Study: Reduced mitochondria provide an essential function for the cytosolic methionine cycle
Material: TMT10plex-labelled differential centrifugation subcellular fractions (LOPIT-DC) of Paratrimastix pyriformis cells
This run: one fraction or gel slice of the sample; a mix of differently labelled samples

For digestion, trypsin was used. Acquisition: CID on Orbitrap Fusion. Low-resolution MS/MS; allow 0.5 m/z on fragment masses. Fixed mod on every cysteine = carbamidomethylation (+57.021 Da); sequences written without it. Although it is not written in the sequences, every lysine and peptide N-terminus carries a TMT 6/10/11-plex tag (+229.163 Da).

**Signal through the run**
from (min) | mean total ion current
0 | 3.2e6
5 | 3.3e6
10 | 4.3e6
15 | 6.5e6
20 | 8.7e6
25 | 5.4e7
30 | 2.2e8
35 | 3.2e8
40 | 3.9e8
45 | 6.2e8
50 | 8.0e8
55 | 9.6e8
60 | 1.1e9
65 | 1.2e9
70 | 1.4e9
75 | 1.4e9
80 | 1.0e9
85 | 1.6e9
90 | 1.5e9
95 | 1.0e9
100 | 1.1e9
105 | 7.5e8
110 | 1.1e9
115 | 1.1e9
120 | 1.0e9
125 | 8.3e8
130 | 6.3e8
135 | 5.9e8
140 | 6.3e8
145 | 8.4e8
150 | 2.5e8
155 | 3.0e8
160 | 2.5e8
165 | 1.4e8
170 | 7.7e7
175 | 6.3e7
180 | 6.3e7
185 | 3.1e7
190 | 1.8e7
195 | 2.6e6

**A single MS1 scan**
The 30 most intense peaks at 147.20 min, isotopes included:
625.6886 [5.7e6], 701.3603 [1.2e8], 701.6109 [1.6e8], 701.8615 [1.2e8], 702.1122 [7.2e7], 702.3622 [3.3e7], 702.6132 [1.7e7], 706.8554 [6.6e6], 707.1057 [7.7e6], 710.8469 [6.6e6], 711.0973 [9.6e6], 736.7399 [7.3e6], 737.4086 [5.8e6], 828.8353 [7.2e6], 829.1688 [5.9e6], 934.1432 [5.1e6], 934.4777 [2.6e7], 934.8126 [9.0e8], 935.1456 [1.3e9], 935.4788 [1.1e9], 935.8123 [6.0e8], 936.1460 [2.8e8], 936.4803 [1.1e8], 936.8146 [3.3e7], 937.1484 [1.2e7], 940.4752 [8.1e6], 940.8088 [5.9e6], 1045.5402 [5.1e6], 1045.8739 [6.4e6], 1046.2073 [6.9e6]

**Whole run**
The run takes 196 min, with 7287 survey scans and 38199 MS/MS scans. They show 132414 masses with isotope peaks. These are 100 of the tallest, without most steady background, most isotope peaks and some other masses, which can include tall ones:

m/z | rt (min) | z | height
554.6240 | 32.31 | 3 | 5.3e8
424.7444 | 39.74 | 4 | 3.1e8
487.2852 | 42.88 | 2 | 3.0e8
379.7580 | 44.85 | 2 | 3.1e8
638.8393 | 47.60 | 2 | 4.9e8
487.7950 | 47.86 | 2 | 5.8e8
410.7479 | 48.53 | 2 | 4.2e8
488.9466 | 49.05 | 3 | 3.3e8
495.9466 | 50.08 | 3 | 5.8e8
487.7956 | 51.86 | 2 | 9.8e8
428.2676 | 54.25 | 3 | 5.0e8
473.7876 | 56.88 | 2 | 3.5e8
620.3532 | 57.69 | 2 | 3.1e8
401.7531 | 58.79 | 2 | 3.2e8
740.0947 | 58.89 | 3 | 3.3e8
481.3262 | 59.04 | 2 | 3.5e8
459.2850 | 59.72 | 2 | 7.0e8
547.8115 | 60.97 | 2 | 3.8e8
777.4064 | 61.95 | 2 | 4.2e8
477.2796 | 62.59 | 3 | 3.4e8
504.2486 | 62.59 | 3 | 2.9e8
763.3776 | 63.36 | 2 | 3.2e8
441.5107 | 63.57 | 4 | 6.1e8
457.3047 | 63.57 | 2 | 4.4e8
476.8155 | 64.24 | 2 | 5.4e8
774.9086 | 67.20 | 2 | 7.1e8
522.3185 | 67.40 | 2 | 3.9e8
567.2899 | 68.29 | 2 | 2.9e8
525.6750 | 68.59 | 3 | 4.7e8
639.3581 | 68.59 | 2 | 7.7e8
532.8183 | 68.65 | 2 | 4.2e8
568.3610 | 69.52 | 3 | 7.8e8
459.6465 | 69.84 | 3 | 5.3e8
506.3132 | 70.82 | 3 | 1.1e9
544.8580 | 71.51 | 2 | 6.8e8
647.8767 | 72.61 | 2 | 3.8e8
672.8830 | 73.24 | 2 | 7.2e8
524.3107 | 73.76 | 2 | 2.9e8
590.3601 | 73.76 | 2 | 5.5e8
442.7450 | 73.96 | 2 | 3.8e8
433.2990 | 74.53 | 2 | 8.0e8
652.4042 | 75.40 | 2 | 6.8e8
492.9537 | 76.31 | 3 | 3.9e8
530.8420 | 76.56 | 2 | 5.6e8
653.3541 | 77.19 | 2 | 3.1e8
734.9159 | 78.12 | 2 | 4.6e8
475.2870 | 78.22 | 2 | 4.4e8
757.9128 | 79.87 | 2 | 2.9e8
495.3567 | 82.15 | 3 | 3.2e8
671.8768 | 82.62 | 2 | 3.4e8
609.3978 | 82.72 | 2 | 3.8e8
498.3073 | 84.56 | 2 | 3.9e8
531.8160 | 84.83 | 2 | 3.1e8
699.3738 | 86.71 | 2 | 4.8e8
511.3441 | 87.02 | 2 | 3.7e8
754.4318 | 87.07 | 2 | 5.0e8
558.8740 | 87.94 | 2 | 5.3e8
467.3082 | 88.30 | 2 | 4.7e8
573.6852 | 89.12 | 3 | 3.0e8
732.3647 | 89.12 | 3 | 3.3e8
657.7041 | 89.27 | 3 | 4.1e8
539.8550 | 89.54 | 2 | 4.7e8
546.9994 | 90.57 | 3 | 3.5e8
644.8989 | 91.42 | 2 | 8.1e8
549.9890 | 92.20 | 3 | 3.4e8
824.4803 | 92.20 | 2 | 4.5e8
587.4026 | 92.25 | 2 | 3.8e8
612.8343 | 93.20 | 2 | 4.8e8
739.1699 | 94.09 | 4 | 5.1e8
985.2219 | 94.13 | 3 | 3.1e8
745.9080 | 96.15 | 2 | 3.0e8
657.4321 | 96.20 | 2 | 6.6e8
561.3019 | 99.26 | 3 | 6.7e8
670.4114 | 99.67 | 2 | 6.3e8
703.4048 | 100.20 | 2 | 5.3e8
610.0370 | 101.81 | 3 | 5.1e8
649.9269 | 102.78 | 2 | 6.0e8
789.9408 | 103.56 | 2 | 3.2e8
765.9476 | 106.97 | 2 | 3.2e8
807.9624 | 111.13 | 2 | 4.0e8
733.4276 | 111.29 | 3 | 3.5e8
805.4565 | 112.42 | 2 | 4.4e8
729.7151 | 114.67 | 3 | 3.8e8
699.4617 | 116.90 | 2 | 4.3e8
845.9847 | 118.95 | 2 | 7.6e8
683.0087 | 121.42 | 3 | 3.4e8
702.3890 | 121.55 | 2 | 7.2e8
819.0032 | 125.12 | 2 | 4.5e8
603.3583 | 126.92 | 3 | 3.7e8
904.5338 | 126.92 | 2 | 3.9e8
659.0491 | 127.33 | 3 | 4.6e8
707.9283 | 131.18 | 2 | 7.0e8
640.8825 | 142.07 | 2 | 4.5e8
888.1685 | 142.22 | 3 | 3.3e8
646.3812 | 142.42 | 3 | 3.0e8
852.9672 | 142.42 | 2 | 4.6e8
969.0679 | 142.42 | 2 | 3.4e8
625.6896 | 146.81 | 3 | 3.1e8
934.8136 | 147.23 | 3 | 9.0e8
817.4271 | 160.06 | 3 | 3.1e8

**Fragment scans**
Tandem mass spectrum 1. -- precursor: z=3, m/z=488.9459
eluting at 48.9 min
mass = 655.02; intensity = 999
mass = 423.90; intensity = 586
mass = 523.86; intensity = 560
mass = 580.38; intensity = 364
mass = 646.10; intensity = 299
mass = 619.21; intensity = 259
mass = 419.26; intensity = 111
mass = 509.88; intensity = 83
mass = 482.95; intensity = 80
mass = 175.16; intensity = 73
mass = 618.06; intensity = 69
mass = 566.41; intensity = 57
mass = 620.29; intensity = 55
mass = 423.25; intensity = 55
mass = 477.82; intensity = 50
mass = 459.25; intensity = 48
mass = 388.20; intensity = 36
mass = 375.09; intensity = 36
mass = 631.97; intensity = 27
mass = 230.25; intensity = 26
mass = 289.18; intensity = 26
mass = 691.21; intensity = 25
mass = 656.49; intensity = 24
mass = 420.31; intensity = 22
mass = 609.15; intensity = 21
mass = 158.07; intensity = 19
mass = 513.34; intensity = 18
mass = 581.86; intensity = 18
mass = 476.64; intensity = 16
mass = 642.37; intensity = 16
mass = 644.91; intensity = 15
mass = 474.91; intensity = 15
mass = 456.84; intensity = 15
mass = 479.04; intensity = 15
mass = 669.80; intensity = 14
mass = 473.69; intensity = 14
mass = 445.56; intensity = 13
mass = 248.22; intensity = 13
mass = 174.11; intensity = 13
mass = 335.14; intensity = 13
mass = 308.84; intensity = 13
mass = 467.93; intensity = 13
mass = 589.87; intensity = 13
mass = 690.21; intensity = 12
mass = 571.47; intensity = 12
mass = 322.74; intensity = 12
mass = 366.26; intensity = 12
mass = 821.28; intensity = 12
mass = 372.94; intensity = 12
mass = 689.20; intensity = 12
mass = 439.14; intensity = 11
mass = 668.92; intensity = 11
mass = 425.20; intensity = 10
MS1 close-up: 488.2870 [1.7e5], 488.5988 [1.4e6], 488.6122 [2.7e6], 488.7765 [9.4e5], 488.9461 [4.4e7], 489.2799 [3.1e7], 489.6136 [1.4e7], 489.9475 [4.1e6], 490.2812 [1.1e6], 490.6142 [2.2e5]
Suggested sequence: GKSDAEIMR
Chance of being right: 99%
From: Glutamate dehydrogenase (PAPYR_6291, A0ABQ8UHX7)
Fragment matches:
- 175.16: y1
- 289.18: y2-NH3
- 419.26: y3
- 420.31: y3 13C
- 423.90: b4++
- 459.25: b5++
- 482.95: parent-H2O+++
- 523.86: b6++
- 580.38: b7++
- 619.21: y5
- 620.29: y5 13C
- 646.10: b8++

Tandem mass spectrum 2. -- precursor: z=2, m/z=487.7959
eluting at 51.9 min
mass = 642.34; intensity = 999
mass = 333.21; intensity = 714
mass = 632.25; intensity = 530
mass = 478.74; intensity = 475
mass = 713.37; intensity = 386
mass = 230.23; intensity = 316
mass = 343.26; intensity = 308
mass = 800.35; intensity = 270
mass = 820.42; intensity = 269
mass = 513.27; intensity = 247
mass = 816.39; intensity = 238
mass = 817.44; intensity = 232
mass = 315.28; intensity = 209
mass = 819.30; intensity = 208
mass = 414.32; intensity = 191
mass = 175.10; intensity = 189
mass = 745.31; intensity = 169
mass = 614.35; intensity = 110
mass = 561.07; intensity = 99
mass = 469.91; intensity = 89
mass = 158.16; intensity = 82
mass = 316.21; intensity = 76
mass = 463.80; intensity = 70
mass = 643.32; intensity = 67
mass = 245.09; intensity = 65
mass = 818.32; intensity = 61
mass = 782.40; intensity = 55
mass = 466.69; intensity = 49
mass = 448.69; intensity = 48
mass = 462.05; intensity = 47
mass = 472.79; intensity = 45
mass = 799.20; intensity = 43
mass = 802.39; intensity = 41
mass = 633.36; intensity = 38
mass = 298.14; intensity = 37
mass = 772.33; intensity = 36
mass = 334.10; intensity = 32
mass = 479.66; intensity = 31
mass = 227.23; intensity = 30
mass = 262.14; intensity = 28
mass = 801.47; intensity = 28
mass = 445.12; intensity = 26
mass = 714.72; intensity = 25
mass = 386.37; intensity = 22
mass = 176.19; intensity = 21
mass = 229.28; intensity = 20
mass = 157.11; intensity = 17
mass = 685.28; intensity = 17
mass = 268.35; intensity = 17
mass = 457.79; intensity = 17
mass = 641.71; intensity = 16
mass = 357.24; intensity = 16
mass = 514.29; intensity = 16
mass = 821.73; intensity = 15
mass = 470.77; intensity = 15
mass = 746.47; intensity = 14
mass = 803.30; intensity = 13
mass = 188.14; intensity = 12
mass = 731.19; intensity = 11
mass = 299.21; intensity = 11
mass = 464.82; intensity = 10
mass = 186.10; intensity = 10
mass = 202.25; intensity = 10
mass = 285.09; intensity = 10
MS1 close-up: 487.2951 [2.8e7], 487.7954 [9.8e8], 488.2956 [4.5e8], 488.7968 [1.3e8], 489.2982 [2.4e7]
Suggested sequence: IAVEASR
Chance of being right: 99%
From: Histone H2B (PAPYR_3997, A0ABQ8UJD0)
Fragment matches:
- 158.16: y1-NH3
- 175.10: y1
- 245.09: y2-NH3
- 262.14: y2
- 315.28: a1
- 333.21: y3
- 343.26: b1
- 386.37: a2
- 414.32: b2
- 445.12: y4-NH3
- 462.05: y4
- 478.74: parent-H2O++
- 513.27: b3
- 514.29: b3 13C
- 561.07: y5
- 614.35: y6-H2O or a4
- 632.25: y6
- 633.36: y6 13C
- 642.34: b4
- 643.32: b4 13C
- 713.37: b5
- 782.40: b6-H2O
- 800.35: b6
- 801.47: b6 13C

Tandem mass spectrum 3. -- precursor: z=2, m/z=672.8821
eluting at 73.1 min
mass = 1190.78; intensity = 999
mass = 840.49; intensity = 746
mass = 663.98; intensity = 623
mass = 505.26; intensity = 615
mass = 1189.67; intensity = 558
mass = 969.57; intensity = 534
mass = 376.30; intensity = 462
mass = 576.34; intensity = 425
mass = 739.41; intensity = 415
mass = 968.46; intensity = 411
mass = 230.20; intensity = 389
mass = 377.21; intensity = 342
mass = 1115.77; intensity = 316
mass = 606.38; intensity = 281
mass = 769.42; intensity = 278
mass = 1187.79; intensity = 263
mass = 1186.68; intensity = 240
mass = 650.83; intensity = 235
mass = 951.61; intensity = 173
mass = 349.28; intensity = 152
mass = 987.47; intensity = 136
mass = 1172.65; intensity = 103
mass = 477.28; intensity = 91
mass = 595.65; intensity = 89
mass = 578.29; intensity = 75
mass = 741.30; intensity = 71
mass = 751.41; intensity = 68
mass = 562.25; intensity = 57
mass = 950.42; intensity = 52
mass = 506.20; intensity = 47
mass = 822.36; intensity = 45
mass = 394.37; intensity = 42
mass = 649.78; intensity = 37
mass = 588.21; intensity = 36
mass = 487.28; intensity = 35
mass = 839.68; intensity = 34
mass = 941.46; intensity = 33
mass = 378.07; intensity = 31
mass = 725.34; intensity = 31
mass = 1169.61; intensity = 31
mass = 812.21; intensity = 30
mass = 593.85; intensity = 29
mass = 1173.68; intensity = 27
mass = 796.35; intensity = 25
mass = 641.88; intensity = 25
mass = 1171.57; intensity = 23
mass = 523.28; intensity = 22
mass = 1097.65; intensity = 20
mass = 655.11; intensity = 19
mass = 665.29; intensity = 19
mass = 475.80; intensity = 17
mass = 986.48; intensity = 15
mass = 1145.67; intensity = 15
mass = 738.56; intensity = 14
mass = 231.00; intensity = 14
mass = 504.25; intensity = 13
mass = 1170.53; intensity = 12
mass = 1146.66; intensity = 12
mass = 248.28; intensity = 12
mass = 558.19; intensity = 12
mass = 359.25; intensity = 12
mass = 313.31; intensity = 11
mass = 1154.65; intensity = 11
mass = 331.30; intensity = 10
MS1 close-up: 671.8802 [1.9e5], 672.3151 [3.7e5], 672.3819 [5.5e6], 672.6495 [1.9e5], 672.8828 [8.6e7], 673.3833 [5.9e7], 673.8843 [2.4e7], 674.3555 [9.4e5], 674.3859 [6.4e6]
Suggested sequence: FQTYAEK
Chance of being right: 99%
From: 60S ribosomal protein L3 (PAPYR_9099, A0ABQ8UBZ4)
Fragment matches:
- 349.28: a1
- 376.30: y1
- 477.28: a2
- 505.26: b2 or y2
- 576.34: y3
- 578.29: a3
- 588.21: b3-H2O
- 606.38: b3
- 663.98: parent-H2O++
- 739.41: y4
- 751.41: b4-H2O
- 769.42: b4
- 840.49: y5
- 941.46: a6
- 950.42: y6-H2O
- 951.61: b6-H2O or y6-NH3
- 968.46: y6
- 969.57: b6

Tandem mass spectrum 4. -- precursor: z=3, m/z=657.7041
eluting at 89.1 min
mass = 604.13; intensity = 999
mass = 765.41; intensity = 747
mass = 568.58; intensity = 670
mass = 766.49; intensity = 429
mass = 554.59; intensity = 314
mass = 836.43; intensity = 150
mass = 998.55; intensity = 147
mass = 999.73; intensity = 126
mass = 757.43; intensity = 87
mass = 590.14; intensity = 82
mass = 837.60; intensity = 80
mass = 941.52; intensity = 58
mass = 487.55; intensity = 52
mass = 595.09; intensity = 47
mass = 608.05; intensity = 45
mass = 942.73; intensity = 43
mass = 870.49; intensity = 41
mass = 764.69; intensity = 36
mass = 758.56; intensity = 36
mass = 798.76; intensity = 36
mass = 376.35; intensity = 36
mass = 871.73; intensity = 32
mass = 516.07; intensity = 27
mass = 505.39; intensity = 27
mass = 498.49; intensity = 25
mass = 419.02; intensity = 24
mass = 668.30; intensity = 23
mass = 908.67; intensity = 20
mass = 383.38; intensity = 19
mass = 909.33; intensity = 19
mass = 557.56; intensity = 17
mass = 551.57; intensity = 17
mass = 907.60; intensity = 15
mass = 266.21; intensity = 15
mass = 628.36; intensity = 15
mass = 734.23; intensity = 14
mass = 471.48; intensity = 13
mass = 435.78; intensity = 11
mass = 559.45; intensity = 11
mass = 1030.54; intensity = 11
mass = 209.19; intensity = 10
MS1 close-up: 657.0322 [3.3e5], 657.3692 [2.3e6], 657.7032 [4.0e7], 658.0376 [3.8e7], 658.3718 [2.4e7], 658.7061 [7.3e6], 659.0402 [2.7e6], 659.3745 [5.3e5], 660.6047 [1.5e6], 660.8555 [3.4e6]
Suggested sequence: EVVAEIAGHAPYEK
Chance of being right: 99%
From: 60S ribosomal protein L36 (PAPYR_3021, A0ABQ8UQQ6)
Fragment matches:
- 376.35: y1
- 505.39: y2
- 516.07: y7++
- 568.58: b9++
- 604.13: b10++
- 608.05: y9++
- 628.36: b4
- 668.30: y3
- 757.43: b5 or y12++
- 765.41: y4
- 766.49: y4 13C
- 836.43: y5
- 837.60: y5 13C
- 870.49: b6
- 941.52: b7
- 998.55: b8
- 1030.54: y7

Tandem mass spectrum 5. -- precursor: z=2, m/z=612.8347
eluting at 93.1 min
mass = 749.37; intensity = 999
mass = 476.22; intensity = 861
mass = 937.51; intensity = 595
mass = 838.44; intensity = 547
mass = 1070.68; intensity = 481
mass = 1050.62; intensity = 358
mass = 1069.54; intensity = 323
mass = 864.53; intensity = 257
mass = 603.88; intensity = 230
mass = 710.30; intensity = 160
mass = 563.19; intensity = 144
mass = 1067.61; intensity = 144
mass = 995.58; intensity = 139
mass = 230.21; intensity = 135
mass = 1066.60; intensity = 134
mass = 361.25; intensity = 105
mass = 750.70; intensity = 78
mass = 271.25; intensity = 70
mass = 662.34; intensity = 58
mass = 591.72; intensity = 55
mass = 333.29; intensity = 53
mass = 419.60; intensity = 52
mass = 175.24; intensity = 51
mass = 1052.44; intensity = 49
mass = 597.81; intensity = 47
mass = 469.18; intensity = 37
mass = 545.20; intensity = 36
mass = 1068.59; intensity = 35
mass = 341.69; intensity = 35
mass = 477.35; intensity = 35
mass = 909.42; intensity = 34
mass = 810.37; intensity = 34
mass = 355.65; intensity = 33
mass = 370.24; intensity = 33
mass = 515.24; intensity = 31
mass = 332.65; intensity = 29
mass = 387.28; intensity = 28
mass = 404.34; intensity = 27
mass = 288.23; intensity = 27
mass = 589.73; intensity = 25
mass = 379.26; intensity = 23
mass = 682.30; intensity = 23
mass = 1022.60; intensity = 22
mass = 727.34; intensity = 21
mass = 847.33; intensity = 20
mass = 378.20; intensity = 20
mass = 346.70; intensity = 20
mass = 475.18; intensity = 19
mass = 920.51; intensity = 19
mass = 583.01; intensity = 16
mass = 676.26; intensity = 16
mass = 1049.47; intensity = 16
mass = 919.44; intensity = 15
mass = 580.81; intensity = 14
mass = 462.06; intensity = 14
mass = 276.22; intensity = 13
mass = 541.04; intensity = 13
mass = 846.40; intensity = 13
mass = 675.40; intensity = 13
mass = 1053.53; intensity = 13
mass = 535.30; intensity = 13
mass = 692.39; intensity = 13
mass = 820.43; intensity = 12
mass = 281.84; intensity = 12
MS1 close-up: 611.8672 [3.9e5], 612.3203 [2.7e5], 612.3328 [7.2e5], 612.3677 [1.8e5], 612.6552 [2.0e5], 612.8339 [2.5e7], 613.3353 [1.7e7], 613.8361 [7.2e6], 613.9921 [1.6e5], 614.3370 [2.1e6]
Suggested sequence: MDSFQVIR
Chance of being right: 99%
From: 60S ribosomal protein L25 (PAPYR_9730, A0ABQ8UET1)
Fragment matches:
- 175.24: y1
- 271.25: y2-NH3
- 288.23: y2
- 333.29: a1
- 361.25: b1
- 370.24: y3-NH3
- 387.28: y3
- 476.22: b2
- 477.35: b2 13C
- 515.24: y4
- 545.20: b3-H2O
- 563.19: b3
- 603.88: parent-H2O++
- 662.34: y5
- 682.30: a4
- 710.30: b4
- 749.37: y6
- 810.37: a5
- 838.44: b5
- 864.53: y7
- 909.42: a6
- 937.51: b6
- 1022.60: a7
- 1050.62: b7

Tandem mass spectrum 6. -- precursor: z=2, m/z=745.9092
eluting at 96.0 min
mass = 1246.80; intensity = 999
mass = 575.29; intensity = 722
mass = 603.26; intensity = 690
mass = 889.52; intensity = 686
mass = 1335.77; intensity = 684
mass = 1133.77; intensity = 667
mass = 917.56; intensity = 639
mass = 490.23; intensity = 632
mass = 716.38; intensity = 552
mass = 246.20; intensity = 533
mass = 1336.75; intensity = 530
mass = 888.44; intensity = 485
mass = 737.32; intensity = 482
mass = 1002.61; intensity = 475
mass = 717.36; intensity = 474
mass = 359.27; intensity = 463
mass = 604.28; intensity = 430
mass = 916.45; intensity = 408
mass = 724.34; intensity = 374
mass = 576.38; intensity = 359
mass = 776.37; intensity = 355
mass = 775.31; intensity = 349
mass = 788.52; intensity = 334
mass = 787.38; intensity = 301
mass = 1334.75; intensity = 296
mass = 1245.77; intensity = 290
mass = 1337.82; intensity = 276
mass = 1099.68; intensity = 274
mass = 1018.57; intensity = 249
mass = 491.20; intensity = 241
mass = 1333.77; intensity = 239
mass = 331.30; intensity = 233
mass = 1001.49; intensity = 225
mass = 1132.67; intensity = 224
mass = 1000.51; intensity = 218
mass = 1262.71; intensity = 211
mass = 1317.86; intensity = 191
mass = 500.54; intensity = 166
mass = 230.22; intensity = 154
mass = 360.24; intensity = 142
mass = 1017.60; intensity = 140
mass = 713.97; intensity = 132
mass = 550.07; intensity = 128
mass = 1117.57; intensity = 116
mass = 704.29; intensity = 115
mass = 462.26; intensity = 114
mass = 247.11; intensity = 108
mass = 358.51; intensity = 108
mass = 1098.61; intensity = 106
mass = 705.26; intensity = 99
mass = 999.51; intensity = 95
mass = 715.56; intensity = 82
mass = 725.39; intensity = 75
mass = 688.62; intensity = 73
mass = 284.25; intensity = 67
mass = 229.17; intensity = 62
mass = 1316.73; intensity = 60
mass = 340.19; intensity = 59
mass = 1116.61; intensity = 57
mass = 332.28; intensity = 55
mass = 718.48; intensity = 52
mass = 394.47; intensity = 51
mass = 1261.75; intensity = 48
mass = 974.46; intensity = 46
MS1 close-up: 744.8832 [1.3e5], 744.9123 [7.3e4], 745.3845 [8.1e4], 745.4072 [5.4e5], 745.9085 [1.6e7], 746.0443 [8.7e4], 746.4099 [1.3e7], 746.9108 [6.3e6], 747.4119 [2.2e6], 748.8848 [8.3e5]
Suggested sequence: EMIIAETVEAR
Chance of being right: 99%
From: Pyruvate, phosphate dikinase (PPDK, A0SNX6)
Fragment matches:
- 229.17: y2-NH3
- 246.20: y2
- 331.30: a1
- 359.27: b1
- 360.24: b1 13C
- 462.26: a2
- 490.23: b2
- 491.20: b2 13C
- 575.29: y5
- 576.38: y5 13C
- 603.26: b3
- 704.29: y6
- 716.38: b4
- 775.31: y7
- 787.38: b5
- 888.44: y8
- 916.45: b6
- 999.51: b7-H2O
- 1001.49: y9
- 1017.60: b7
- 1098.61: b8-H2O
- 1116.61: b8
- 1132.67: y10
- 1245.77: b9
- 1316.73: b10

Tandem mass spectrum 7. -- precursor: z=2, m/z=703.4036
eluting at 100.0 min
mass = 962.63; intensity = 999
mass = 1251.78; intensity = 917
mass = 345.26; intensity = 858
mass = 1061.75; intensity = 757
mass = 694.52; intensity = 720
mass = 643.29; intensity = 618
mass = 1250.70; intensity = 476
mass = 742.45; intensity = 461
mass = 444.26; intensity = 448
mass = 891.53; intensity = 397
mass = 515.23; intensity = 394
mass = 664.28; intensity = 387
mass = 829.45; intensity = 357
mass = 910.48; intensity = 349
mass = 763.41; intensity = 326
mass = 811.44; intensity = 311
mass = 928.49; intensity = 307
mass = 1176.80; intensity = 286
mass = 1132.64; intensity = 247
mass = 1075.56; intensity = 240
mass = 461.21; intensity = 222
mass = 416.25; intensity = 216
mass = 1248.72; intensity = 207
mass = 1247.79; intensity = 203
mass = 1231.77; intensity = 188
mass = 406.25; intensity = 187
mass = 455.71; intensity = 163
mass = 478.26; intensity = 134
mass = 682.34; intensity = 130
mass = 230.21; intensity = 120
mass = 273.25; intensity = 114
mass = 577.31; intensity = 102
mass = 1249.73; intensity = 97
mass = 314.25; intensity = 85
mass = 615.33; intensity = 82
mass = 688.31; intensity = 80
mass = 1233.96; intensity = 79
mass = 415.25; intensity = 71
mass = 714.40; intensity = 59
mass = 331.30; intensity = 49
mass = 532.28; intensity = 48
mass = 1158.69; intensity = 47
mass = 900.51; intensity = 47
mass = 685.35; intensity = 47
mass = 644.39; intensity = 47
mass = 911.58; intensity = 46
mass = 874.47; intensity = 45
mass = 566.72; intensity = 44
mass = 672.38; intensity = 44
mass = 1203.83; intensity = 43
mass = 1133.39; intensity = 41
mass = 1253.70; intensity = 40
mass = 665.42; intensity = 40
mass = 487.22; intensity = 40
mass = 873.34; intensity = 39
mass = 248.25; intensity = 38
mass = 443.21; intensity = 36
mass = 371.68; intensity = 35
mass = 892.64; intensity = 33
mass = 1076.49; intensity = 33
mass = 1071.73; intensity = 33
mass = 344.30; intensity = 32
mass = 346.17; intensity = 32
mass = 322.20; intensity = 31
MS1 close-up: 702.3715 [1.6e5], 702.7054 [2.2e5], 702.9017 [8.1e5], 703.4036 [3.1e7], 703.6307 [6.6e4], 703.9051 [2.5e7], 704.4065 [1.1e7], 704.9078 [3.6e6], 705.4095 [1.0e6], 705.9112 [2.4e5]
Suggested sequence: DVAQVSVFGVR
Chance of being right: 99%
From: 40S ribosomal protein S24 (PAPYR_10156, A0ABQ8UAR0)
Fragment matches:
- 314.25: y3-NH3
- 331.30: y3
- 345.26: b1
- 416.25: a2
- 444.26: b2
- 461.21: y4-NH3
- 478.26: y4
- 487.22: a3
- 515.23: b3
- 577.31: y5
- 615.33: a4
- 643.29: b4
- 644.39: b4 13C
- 664.28: y6
- 665.42: y6 13C
- 694.52: parent-H2O++
- 714.40: a5
- 742.45: b5
- 763.41: y7
- 811.44: b6-H2O
- 829.45: b6
- 874.47: y8-NH3
- 891.53: y8
- 892.64: y8 13C
- 900.51: a7
- 910.48: b7-H2O
- 928.49: b7
- 962.63: y9
- 1061.75: y10
- 1075.56: b8
- 1076.49: b8 13C
- 1132.64: b9
- 1231.77: b10

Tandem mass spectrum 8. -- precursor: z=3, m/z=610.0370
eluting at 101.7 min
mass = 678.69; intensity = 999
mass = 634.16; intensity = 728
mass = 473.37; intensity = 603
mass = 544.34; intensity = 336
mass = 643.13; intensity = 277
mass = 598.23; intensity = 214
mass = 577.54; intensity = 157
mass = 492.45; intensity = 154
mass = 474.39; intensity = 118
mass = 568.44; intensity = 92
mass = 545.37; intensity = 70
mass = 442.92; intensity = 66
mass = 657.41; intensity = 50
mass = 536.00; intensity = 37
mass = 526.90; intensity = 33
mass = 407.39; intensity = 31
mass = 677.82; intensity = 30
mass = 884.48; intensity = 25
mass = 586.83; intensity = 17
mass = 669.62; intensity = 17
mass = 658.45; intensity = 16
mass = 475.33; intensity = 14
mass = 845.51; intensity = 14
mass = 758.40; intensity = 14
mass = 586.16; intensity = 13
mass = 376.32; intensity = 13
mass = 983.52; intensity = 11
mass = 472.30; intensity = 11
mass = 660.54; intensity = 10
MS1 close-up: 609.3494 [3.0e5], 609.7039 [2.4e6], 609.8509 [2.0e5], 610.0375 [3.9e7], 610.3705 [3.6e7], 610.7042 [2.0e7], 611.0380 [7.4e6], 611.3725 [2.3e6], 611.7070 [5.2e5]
Suggested sequence: AVGGEVAAVSTLAPK
Chance of being right: 99%
From: 60S ribosomal protein L12-A (PAPYR_9600, A0ABQ8UAS1)
Fragment matches:
- 407.39: b7++
- 442.92: b8++
- 473.37: y2
- 474.39: y2 13C
- 492.45: b9++
- 526.90: b10-H2O++
- 536.00: b10++
- 544.34: y3
- 545.37: y3 13C
- 577.54: b11-H2O++
- 634.16: b12-H2O++
- 643.13: b12++
- 657.41: y4
- 658.45: y4 13C
- 678.69: b13++
- 845.51: y6
- 884.48: b8
- 983.52: b9

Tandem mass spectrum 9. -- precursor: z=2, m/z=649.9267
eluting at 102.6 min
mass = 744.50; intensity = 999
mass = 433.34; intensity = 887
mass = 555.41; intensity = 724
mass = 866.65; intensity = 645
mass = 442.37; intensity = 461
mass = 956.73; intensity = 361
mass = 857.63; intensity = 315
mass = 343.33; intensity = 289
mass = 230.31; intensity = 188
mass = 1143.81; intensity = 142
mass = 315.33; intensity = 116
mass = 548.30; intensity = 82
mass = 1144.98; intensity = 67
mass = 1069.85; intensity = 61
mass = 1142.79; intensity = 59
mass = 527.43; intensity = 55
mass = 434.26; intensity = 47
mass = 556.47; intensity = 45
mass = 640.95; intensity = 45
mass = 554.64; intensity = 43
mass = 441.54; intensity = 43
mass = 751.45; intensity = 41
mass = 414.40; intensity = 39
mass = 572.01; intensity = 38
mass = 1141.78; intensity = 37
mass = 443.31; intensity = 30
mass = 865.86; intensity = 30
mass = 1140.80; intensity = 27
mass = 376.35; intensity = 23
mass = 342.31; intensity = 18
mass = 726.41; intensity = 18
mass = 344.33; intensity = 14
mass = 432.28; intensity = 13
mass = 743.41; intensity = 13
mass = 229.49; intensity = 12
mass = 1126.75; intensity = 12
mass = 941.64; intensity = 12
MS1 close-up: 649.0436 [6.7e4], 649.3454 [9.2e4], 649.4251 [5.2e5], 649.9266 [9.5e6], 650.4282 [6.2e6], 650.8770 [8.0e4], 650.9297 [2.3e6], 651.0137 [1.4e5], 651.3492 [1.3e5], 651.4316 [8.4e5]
Suggested sequence: IVLPVDGK
Chance of being right: 99%
From: Phosphoglycerate kinase (PGK, A0SNX2)
Fragment matches:
- 315.33: a1
- 343.33: b1
- 376.35: y1
- 414.40: a2
- 433.34: y2
- 434.26: y2 13C
- 442.37: b2
- 443.31: b2 13C
- 527.43: a3
- 548.30: y3
- 555.41: b3
- 556.47: b3 13C
- 640.95: parent-H2O++
- 744.50: y5
- 751.45: b5
- 857.63: y6
- 866.65: b6
- 956.73: y7

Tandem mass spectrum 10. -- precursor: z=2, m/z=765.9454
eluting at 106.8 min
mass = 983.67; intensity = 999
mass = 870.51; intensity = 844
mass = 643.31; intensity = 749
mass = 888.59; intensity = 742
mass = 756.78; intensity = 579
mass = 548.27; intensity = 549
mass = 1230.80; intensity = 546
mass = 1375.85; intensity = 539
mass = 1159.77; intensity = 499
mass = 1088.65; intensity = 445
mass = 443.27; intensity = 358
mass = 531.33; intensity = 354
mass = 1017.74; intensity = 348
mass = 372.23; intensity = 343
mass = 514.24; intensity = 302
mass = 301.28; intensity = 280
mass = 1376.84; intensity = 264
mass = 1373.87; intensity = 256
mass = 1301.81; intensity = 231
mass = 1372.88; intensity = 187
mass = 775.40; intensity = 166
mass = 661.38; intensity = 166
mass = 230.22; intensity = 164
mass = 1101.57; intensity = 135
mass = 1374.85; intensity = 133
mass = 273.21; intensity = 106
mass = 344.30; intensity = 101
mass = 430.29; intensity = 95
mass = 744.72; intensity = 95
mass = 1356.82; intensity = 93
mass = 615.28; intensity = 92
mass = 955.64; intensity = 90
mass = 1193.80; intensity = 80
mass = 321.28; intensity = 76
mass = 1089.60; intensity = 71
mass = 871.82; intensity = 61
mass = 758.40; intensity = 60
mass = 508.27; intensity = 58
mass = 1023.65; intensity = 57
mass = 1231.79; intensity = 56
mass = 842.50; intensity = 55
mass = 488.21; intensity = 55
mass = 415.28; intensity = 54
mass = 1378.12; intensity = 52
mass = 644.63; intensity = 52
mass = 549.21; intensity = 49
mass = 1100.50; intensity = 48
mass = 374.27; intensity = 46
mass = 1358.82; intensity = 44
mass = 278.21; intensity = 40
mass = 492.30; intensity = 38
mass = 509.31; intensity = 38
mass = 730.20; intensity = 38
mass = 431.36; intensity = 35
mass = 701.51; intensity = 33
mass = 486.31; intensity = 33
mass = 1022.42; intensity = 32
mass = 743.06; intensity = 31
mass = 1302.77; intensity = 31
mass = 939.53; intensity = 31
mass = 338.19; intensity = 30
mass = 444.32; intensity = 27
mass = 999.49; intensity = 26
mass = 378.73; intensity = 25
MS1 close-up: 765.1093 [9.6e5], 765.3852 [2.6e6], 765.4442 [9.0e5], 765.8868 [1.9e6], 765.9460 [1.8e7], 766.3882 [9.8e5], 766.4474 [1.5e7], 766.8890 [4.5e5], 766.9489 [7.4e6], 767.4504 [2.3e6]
Suggested sequence: AAAAELNIPLYR
Chance of being right: 99%
From: phosphopyruvate hydratase (PAPYR_1396, A0SNX4)
Fragment matches:
- 273.21: a1
- 301.28: b1
- 321.28: y2-NH3
- 338.19: y2
- 344.30: a2
- 372.23: b2
- 415.28: a3
- 443.27: b3
- 444.32: b3 13C
- 486.31: a4
- 514.24: b4
- 531.33: y4-NH3
- 548.27: y4
- 549.21: y4 13C
- 615.28: a5
- 643.31: b5
- 661.38: y5
- 756.78: parent-H2O++
- 758.40: y6-NH3
- 775.40: y6
- 842.50: a7
- 870.51: b7
- 888.59: y7
- 955.64: a8
- 983.67: b8
- 999.49: y8-H2O
- 1017.74: y8
- 1088.65: y9
- 1089.60: y9 13C
- 1159.77: y10
- 1193.80: b10
- 1230.80: y11
- 1231.79: y11 13C
- 1356.82: b11

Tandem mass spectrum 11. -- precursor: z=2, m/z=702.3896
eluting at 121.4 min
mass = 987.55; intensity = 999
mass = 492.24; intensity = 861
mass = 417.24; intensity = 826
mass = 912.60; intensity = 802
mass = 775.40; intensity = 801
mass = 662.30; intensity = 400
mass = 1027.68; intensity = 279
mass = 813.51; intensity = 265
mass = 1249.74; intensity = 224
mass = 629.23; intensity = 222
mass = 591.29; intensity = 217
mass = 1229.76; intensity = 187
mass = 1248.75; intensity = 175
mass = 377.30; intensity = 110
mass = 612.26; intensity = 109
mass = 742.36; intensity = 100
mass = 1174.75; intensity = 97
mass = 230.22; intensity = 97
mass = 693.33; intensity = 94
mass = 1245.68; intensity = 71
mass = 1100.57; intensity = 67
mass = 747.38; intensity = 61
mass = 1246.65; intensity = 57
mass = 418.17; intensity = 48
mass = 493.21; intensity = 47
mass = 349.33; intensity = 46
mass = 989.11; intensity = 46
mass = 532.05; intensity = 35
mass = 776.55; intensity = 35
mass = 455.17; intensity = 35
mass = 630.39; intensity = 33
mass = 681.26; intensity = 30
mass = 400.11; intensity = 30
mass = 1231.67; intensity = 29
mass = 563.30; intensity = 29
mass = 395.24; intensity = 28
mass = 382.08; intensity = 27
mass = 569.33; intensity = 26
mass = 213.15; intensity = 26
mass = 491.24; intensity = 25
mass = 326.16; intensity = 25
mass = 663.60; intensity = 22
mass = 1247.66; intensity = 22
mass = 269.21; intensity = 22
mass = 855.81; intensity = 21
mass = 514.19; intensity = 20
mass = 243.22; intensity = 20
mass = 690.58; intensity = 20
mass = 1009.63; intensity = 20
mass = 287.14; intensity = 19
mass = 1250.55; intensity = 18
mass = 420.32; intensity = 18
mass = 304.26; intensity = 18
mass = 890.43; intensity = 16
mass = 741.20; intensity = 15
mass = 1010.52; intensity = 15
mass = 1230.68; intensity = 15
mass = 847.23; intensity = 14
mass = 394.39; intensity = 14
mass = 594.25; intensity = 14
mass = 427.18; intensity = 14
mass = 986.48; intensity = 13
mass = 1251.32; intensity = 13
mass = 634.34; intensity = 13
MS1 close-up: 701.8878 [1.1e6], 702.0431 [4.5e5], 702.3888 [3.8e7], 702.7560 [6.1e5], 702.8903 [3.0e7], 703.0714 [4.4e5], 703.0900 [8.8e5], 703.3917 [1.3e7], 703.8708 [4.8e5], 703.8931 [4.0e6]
Suggested sequence: FDVALPDIER
Chance of being right: 99%
From: 40S ribosomal protein S15a (PAPYR_7489, A0ABQ8UJZ8)
Fragment matches:
- 349.33: a1
- 377.30: b1
- 400.11: y3-NH3
- 417.24: y3
- 418.17: y3 13C
- 492.24: b2
- 493.21: b2 13C
- 563.30: a3
- 591.29: b3
- 612.26: y5-NH3
- 629.23: y5
- 630.39: y5 13C
- 662.30: b4
- 693.33: parent-H2O++
- 742.36: y6
- 747.38: a5
- 775.40: b5
- 776.55: b5 13C
- 813.51: y7
- 912.60: y8
- 987.55: b7
- 1027.68: y9
- 1100.57: b8
- 1229.76: b9
- 1230.68: b9 13C

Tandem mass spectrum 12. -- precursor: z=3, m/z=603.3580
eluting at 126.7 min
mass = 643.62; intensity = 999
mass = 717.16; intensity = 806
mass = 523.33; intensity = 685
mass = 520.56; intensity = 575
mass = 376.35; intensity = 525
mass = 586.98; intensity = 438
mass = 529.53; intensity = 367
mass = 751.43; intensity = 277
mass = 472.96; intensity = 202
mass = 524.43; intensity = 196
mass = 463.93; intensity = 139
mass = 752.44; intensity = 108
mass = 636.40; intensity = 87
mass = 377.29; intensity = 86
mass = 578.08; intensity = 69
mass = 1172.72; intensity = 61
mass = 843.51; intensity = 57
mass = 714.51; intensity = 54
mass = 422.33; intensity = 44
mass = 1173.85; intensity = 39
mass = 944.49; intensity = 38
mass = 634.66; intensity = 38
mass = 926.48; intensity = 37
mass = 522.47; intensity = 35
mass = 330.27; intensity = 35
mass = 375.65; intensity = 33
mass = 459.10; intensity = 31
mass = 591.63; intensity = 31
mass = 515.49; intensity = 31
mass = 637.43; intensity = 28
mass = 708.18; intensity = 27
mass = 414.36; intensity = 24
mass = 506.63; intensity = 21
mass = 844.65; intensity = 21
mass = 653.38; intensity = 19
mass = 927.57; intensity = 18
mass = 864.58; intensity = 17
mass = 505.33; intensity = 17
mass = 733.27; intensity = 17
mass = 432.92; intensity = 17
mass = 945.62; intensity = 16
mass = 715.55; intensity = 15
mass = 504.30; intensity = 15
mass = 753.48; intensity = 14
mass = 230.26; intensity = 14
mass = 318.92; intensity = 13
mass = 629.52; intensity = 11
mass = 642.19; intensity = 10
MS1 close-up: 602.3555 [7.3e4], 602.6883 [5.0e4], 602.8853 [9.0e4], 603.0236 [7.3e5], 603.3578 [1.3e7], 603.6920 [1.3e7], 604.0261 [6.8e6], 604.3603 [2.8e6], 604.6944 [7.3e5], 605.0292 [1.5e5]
Suggested sequence: AITAQETIDLFK
Chance of being right: 99%
From: NAD(P) transhydrogenase, mitochondrial (PAPYR_8461, B0F474)
Fragment matches:
- 376.35: y1
- 377.29: y1 13C
- 414.36: b2
- 422.33: b6++
- 463.93: b7-H2O++
- 472.96: b7++
- 515.49: b3
- 520.56: b8-H2O++
- 523.33: y2
- 524.43: y2 13C
- 529.53: b8++
- 586.98: b9++
- 636.40: y3
- 637.43: y3 13C
- 643.62: b10++
- 714.51: b5
- 715.55: b5 13C
- 717.16: b11++
- 751.43: y4
- 752.44: y4 13C
- 843.51: b6
- 844.65: b6 13C
- 864.58: y5
- 926.48: b7-H2O
- 927.57: b7-H2O 13C
- 944.49: b7
- 945.62: b7 13C
- 1172.72: b9
- 1173.85: b9 13C

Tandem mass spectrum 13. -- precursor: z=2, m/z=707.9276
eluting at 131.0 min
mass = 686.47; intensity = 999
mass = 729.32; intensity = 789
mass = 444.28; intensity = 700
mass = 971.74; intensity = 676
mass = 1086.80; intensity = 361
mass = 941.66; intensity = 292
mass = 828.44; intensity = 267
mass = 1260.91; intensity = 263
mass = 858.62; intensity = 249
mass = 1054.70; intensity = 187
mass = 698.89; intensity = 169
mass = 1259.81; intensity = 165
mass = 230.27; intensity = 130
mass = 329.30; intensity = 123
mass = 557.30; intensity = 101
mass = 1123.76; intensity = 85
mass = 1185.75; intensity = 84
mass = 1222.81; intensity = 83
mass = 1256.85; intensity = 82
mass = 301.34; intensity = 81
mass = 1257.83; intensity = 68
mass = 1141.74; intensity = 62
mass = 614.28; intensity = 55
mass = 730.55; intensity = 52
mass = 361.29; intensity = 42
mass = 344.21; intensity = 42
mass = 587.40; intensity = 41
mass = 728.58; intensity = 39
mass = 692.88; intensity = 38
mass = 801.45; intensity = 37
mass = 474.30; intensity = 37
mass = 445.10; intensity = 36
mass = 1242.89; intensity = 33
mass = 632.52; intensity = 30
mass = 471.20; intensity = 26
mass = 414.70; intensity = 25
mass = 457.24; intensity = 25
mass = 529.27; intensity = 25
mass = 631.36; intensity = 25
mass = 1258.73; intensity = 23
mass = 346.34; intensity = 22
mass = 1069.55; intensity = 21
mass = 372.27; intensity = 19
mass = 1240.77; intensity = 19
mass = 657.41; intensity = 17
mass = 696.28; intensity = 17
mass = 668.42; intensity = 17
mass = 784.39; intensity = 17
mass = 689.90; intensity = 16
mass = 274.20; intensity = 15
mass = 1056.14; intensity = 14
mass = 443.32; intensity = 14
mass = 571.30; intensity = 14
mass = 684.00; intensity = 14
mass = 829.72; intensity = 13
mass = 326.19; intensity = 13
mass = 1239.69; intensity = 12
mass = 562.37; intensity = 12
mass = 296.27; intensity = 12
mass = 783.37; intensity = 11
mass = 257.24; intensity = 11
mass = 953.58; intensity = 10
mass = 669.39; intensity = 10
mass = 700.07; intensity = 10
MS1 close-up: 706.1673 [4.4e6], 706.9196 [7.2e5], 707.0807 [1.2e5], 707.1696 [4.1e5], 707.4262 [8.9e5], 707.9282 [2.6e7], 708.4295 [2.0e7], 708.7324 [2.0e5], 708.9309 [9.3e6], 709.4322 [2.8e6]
Suggested sequence: VDIGDVLISVR
Chance of being right: 99%
From: 60S ribosomal protein L10 (PAPYR_5334, A0ABQ8UHV8)
Fragment matches:
- 301.34: a1
- 329.30: b1
- 344.21: y3-NH3
- 361.29: y3
- 444.28: b2
- 445.10: b2 13C
- 457.24: y4-NH3
- 474.30: y4
- 529.27: a3
- 557.30: b3
- 587.40: y5
- 614.28: b4
- 686.47: y6
- 698.89: parent-H2O++
- 729.32: b5
- 801.45: y7
- 828.44: b6
- 858.62: y8
- 941.66: b7
- 971.74: y9
- 1054.70: b8
- 1069.55: y10-NH3
- 1086.80: y10
- 1123.76: b9-H2O
- 1141.74: b9
- 1222.81: b10-H2O

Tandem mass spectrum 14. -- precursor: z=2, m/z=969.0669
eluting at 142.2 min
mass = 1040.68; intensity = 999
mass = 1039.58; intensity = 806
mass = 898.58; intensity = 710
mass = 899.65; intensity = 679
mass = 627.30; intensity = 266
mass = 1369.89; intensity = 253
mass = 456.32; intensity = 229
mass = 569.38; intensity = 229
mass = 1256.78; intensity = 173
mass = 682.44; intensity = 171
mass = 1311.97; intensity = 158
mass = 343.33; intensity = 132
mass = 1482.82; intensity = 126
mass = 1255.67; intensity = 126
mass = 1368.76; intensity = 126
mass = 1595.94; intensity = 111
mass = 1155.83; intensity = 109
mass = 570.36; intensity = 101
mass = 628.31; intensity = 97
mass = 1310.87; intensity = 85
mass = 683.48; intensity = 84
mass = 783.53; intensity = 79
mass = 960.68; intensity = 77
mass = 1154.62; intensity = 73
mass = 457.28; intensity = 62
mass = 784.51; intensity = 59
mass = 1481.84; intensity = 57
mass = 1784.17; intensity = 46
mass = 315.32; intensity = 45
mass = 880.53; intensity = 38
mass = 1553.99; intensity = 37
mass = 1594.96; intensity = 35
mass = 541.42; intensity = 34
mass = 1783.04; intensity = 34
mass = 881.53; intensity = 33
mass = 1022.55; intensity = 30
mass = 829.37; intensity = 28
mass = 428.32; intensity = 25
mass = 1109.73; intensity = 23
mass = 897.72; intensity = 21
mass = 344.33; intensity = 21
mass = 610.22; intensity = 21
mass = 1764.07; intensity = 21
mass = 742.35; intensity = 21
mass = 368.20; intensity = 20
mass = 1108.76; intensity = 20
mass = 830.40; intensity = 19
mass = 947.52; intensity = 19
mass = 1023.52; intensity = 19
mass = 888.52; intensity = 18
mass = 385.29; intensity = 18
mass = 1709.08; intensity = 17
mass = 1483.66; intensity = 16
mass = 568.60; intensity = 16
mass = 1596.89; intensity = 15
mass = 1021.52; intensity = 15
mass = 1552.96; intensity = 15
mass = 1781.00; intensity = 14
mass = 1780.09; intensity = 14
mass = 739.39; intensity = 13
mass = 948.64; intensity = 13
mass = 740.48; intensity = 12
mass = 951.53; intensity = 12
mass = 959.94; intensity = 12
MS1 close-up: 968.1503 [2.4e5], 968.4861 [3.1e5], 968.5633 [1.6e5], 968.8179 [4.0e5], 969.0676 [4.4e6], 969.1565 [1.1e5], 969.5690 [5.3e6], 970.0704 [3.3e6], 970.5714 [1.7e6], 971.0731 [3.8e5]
Suggested sequence: LLILTDPLSDNQPIR
Chance of being right: 99%
From: Small ribosomal subunit protein uS2 (PAPYR_6278, A0ABQ8UFG5)
Fragment matches:
- 315.32: a1
- 343.33: b1
- 368.20: y3-NH3
- 385.29: y3
- 428.32: a2
- 456.32: b2
- 457.28: b2 13C
- 541.42: a3
- 569.38: b3
- 570.36: b3 13C
- 610.22: y5-NH3
- 627.30: y5
- 628.31: y5 13C
- 682.44: b4
- 683.48: b4 13C
- 742.35: y6
- 783.53: b5
- 829.37: y7
- 830.40: y7 13C
- 880.53: b6-H2O
- 898.58: b6
- 1021.52: y9-H2O
- 1022.55: y9-NH3
- 1023.52: y9-NH3 13C
- 1039.58: y9
- 1108.76: b8
- 1154.62: y10
- 1255.67: y11
- 1310.87: b10
- 1368.76: y12
- 1481.84: y13
- 1552.96: b12
- 1594.96: y14

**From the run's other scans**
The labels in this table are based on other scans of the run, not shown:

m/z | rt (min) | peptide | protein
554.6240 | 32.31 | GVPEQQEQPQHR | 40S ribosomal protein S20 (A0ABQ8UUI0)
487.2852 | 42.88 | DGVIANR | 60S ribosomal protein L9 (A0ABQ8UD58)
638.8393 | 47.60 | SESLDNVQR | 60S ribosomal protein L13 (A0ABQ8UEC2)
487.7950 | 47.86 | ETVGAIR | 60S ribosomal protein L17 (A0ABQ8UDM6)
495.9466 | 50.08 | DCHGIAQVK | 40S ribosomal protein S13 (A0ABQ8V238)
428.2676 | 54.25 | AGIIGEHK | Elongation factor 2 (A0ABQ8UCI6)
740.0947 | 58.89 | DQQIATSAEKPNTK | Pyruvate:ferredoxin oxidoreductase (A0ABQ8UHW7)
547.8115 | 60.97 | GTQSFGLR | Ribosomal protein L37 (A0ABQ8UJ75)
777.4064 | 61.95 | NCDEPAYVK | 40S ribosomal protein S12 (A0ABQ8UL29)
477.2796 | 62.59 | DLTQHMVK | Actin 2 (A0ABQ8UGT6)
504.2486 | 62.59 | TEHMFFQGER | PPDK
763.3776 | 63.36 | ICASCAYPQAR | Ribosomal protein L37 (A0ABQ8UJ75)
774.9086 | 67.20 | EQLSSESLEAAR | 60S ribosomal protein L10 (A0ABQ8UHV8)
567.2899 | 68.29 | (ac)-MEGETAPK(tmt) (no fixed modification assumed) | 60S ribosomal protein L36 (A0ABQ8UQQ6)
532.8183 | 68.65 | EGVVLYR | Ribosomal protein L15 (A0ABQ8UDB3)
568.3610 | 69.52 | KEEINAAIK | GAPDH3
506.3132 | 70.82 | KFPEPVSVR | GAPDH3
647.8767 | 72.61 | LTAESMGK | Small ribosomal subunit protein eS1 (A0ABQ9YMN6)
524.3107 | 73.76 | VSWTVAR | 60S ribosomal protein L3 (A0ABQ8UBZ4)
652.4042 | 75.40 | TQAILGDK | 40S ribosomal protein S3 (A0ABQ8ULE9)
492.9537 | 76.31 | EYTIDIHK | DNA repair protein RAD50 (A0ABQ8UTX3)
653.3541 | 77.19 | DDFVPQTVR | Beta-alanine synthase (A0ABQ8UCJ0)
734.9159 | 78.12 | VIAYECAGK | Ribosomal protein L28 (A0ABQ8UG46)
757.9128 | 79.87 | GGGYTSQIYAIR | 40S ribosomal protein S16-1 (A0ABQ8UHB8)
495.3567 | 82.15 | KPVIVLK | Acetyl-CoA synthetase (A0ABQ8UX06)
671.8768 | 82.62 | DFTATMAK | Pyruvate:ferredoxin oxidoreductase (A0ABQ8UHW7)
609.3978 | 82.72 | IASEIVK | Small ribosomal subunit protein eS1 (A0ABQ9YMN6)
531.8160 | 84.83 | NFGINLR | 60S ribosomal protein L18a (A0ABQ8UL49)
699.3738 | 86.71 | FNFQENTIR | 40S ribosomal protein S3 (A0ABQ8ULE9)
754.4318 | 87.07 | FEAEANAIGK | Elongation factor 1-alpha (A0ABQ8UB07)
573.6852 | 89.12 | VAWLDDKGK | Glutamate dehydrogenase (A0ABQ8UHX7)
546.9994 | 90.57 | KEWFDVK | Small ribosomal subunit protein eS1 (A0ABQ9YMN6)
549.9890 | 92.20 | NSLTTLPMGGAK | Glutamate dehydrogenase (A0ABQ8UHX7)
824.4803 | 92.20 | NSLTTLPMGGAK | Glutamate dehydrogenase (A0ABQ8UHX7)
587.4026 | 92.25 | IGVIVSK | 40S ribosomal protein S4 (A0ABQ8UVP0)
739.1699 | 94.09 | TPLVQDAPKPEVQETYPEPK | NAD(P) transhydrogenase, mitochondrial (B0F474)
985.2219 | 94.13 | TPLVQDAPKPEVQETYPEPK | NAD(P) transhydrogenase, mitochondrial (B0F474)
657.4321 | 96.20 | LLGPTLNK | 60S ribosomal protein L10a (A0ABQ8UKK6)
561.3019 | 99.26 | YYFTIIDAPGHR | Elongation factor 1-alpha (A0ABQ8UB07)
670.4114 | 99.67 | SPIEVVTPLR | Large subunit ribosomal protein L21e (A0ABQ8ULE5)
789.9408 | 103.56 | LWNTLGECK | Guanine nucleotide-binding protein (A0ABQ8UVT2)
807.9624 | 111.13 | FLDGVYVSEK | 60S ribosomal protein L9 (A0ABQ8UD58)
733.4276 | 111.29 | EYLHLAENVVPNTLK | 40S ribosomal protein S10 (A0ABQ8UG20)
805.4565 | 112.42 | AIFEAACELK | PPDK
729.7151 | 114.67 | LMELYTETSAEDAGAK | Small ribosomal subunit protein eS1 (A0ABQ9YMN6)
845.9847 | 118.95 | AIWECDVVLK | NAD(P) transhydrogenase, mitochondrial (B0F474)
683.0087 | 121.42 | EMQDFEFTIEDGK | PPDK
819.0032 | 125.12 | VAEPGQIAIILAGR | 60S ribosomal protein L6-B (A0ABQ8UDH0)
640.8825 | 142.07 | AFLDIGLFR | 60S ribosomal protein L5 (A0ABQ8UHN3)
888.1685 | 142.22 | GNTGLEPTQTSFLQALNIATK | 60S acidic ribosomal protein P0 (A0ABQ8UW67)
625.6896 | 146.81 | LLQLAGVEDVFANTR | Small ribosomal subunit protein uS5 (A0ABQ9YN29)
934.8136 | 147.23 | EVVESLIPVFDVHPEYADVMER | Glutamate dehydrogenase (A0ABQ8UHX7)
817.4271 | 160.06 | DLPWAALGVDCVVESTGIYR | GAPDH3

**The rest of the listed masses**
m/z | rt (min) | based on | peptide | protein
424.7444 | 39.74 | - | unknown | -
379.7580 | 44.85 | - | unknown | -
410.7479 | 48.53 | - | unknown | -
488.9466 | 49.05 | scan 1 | GKSDAEIMR | Glutamate dehydrogenase (A0ABQ8UHX7)
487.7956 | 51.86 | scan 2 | IAVEASR | Histone H2B (A0ABQ8UJD0)
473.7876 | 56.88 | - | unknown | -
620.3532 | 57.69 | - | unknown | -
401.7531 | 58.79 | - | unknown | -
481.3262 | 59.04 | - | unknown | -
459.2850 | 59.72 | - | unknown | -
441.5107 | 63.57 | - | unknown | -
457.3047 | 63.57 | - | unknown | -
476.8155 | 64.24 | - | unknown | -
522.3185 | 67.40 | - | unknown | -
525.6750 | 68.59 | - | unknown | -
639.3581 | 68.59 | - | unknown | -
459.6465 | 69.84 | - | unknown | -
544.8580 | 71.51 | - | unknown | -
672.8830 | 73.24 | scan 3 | FQTYAEK | 60S ribosomal protein L3 (A0ABQ8UBZ4)
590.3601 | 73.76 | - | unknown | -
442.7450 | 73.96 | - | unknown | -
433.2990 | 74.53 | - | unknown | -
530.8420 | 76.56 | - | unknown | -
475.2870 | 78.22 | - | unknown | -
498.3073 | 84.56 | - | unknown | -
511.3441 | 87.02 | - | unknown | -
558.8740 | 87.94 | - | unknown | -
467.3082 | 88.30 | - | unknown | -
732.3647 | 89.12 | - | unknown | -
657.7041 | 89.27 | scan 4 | EVVAEIAGHAPYEK | 60S ribosomal protein L36 (A0ABQ8UQQ6)
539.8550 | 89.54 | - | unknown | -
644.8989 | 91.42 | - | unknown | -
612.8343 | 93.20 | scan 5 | MDSFQVIR | 60S ribosomal protein L25 (A0ABQ8UET1)
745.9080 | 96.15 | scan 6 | EMIIAETVEAR | PPDK
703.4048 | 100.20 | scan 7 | DVAQVSVFGVR | 40S ribosomal protein S24 (A0ABQ8UAR0)
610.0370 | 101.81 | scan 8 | AVGGEVAAVSTLAPK | 60S ribosomal protein L12-A (A0ABQ8UAS1)
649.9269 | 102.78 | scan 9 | IVLPVDGK | PGK
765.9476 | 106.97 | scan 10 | AAAAELNIPLYR | phosphopyruvate hydratase (A0SNX4)
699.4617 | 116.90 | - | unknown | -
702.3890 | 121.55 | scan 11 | FDVALPDIER | 40S ribosomal protein S15a (A0ABQ8UJZ8)
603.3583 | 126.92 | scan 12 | AITAQETIDLFK | NAD(P) transhydrogenase, mitochondrial (B0F474)
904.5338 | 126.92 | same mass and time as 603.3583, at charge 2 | AITAQETIDLFK | NAD(P) transhydrogenase, mitochondrial (B0F474)
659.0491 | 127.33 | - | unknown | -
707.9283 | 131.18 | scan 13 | VDIGDVLISVR | 60S ribosomal protein L10 (A0ABQ8UHV8)
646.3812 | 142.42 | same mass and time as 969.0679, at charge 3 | LLILTDPLSDNQPIR | Small ribosomal subunit protein uS2 (A0ABQ8UFG5)
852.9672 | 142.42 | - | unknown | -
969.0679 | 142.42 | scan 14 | LLILTDPLSDNQPIR | Small ribosomal subunit protein uS2 (A0ABQ8UFG5)

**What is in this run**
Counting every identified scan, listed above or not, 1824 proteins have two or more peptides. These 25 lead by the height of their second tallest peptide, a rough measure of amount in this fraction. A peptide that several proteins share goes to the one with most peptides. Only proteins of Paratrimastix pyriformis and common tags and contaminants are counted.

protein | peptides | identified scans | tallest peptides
Glyceraldehyde-3-phosphate dehydrogenase (GAPDH3, A0SNX1) | 26 | 44 | 1.1e9 7.8e8 3.1e8
60S ribosomal protein L10 (PAPYR_5334, A0ABQ8UHV8) | 10 | 13 | 7.1e8 7.0e8 1.6e7
Elongation factor 1-alpha (PAPYR_8223, A0ABQ8UB07) | 17 | 21 | 6.7e8 5.0e8 5.2e7
40S ribosomal protein S3 (PAPYR_4798, A0ABQ8ULE9) | 12 | 19 | 6.8e8 4.8e8 2.0e8
Histone H2A (PAPYR_10303, A0ABQ8U8Z0) | 13 | 17 | 1.1e9 4.8e8 7.0e6
Glutamate dehydrogenase (PAPYR_6291, A0ABQ8UHX7) | 59 | 122 | 9.0e8 4.5e8 3.3e8
Small ribosomal subunit protein eS1 (PAPYR_7899, A0ABQ9YMN6) | 16 | 28 | 3.8e8 3.8e8 3.8e8
NAD(P) transhydrogenase, mitochondrial (PAPYR_8461, B0F474) | 75 | 146 | 7.6e8 3.7e8 3.1e8
Pyruvate, phosphate dikinase (PPDK, A0SNX6) | 64 | 114 | 4.4e8 3.4e8 3.0e8
Pyruvate:ferredoxin oxidoreductase (PAPYR_5359, A0ABQ8UHW7) | 67 | 98 | 3.4e8 3.3e8 2.4e8
Ribosomal protein L37 (PAPYR_5387, A0ABQ8UJ75) | 6 | 9 | 3.8e8 3.2e8 6.7e7
60S ribosomal protein L9 (PAPYR_7380, A0ABQ8UD58) | 13 | 16 | 4.0e8 3.0e8 2.8e8
60S ribosomal protein L3 (PAPYR_9099, A0ABQ8UBZ4) | 18 | 27 | 7.2e8 2.9e8 2.8e8
60S ribosomal protein L36 (PAPYR_3021, A0ABQ8UQQ6) | 6 | 18 | 4.1e8 2.9e8 7.7e6
Actin 2 (PAPYR_5869, A0ABQ8UGT6) | 16 | 23 | 3.4e8 2.8e8 9.7e7
Ribosomal protein L28 (PAPYR_7201, A0ABQ8UG46) | 12 | 18 | 4.6e8 2.8e8 2.1e7
40S ribosomal protein S12 (PAPYR_5805, A0ABQ8UL29) | 12 | 17 | 4.2e8 2.8e8 9.8e7
Large subunit ribosomal protein L21e (PAPYR_6954, A0ABQ8ULE5) | 4 | 4 | 6.3e8 2.8e8 2.5e7
Elongation factor 2 (PAPYR_8680, A0ABQ8UCI6) | 51 | 70 | 5.0e8 2.7e8 2.3e8
Small ribosomal subunit protein uS5 (PAPYR_3438, A0ABQ9YN29) | 19 | 27 | 3.1e8 2.7e8 2.9e7
60S ribosomal protein L10a (PAPYR_5675, A0ABQ8UKK6) | 14 | 21 | 6.6e8 2.7e8 2.3e8
60S ribosomal protein L18a (PAPYR_6973, A0ABQ8UL49) | 6 | 10 | 3.1e8 2.6e8 2.8e6
Phosphoglycerate kinase (PGK, A0SNX2) | 34 | 47 | 6.0e8 2.5e8 2.3e8
Acetyl-CoA synthetase (PAPYR_1269, A0ABQ8UX06) | 44 | 69 | 3.2e8 2.4e8 2.2e8
Small ribosomal subunit protein uS2 (PAPYR_6278, A0ABQ8UFG5) | 18 | 37 | 3.4e8 2.3e8 1.4e8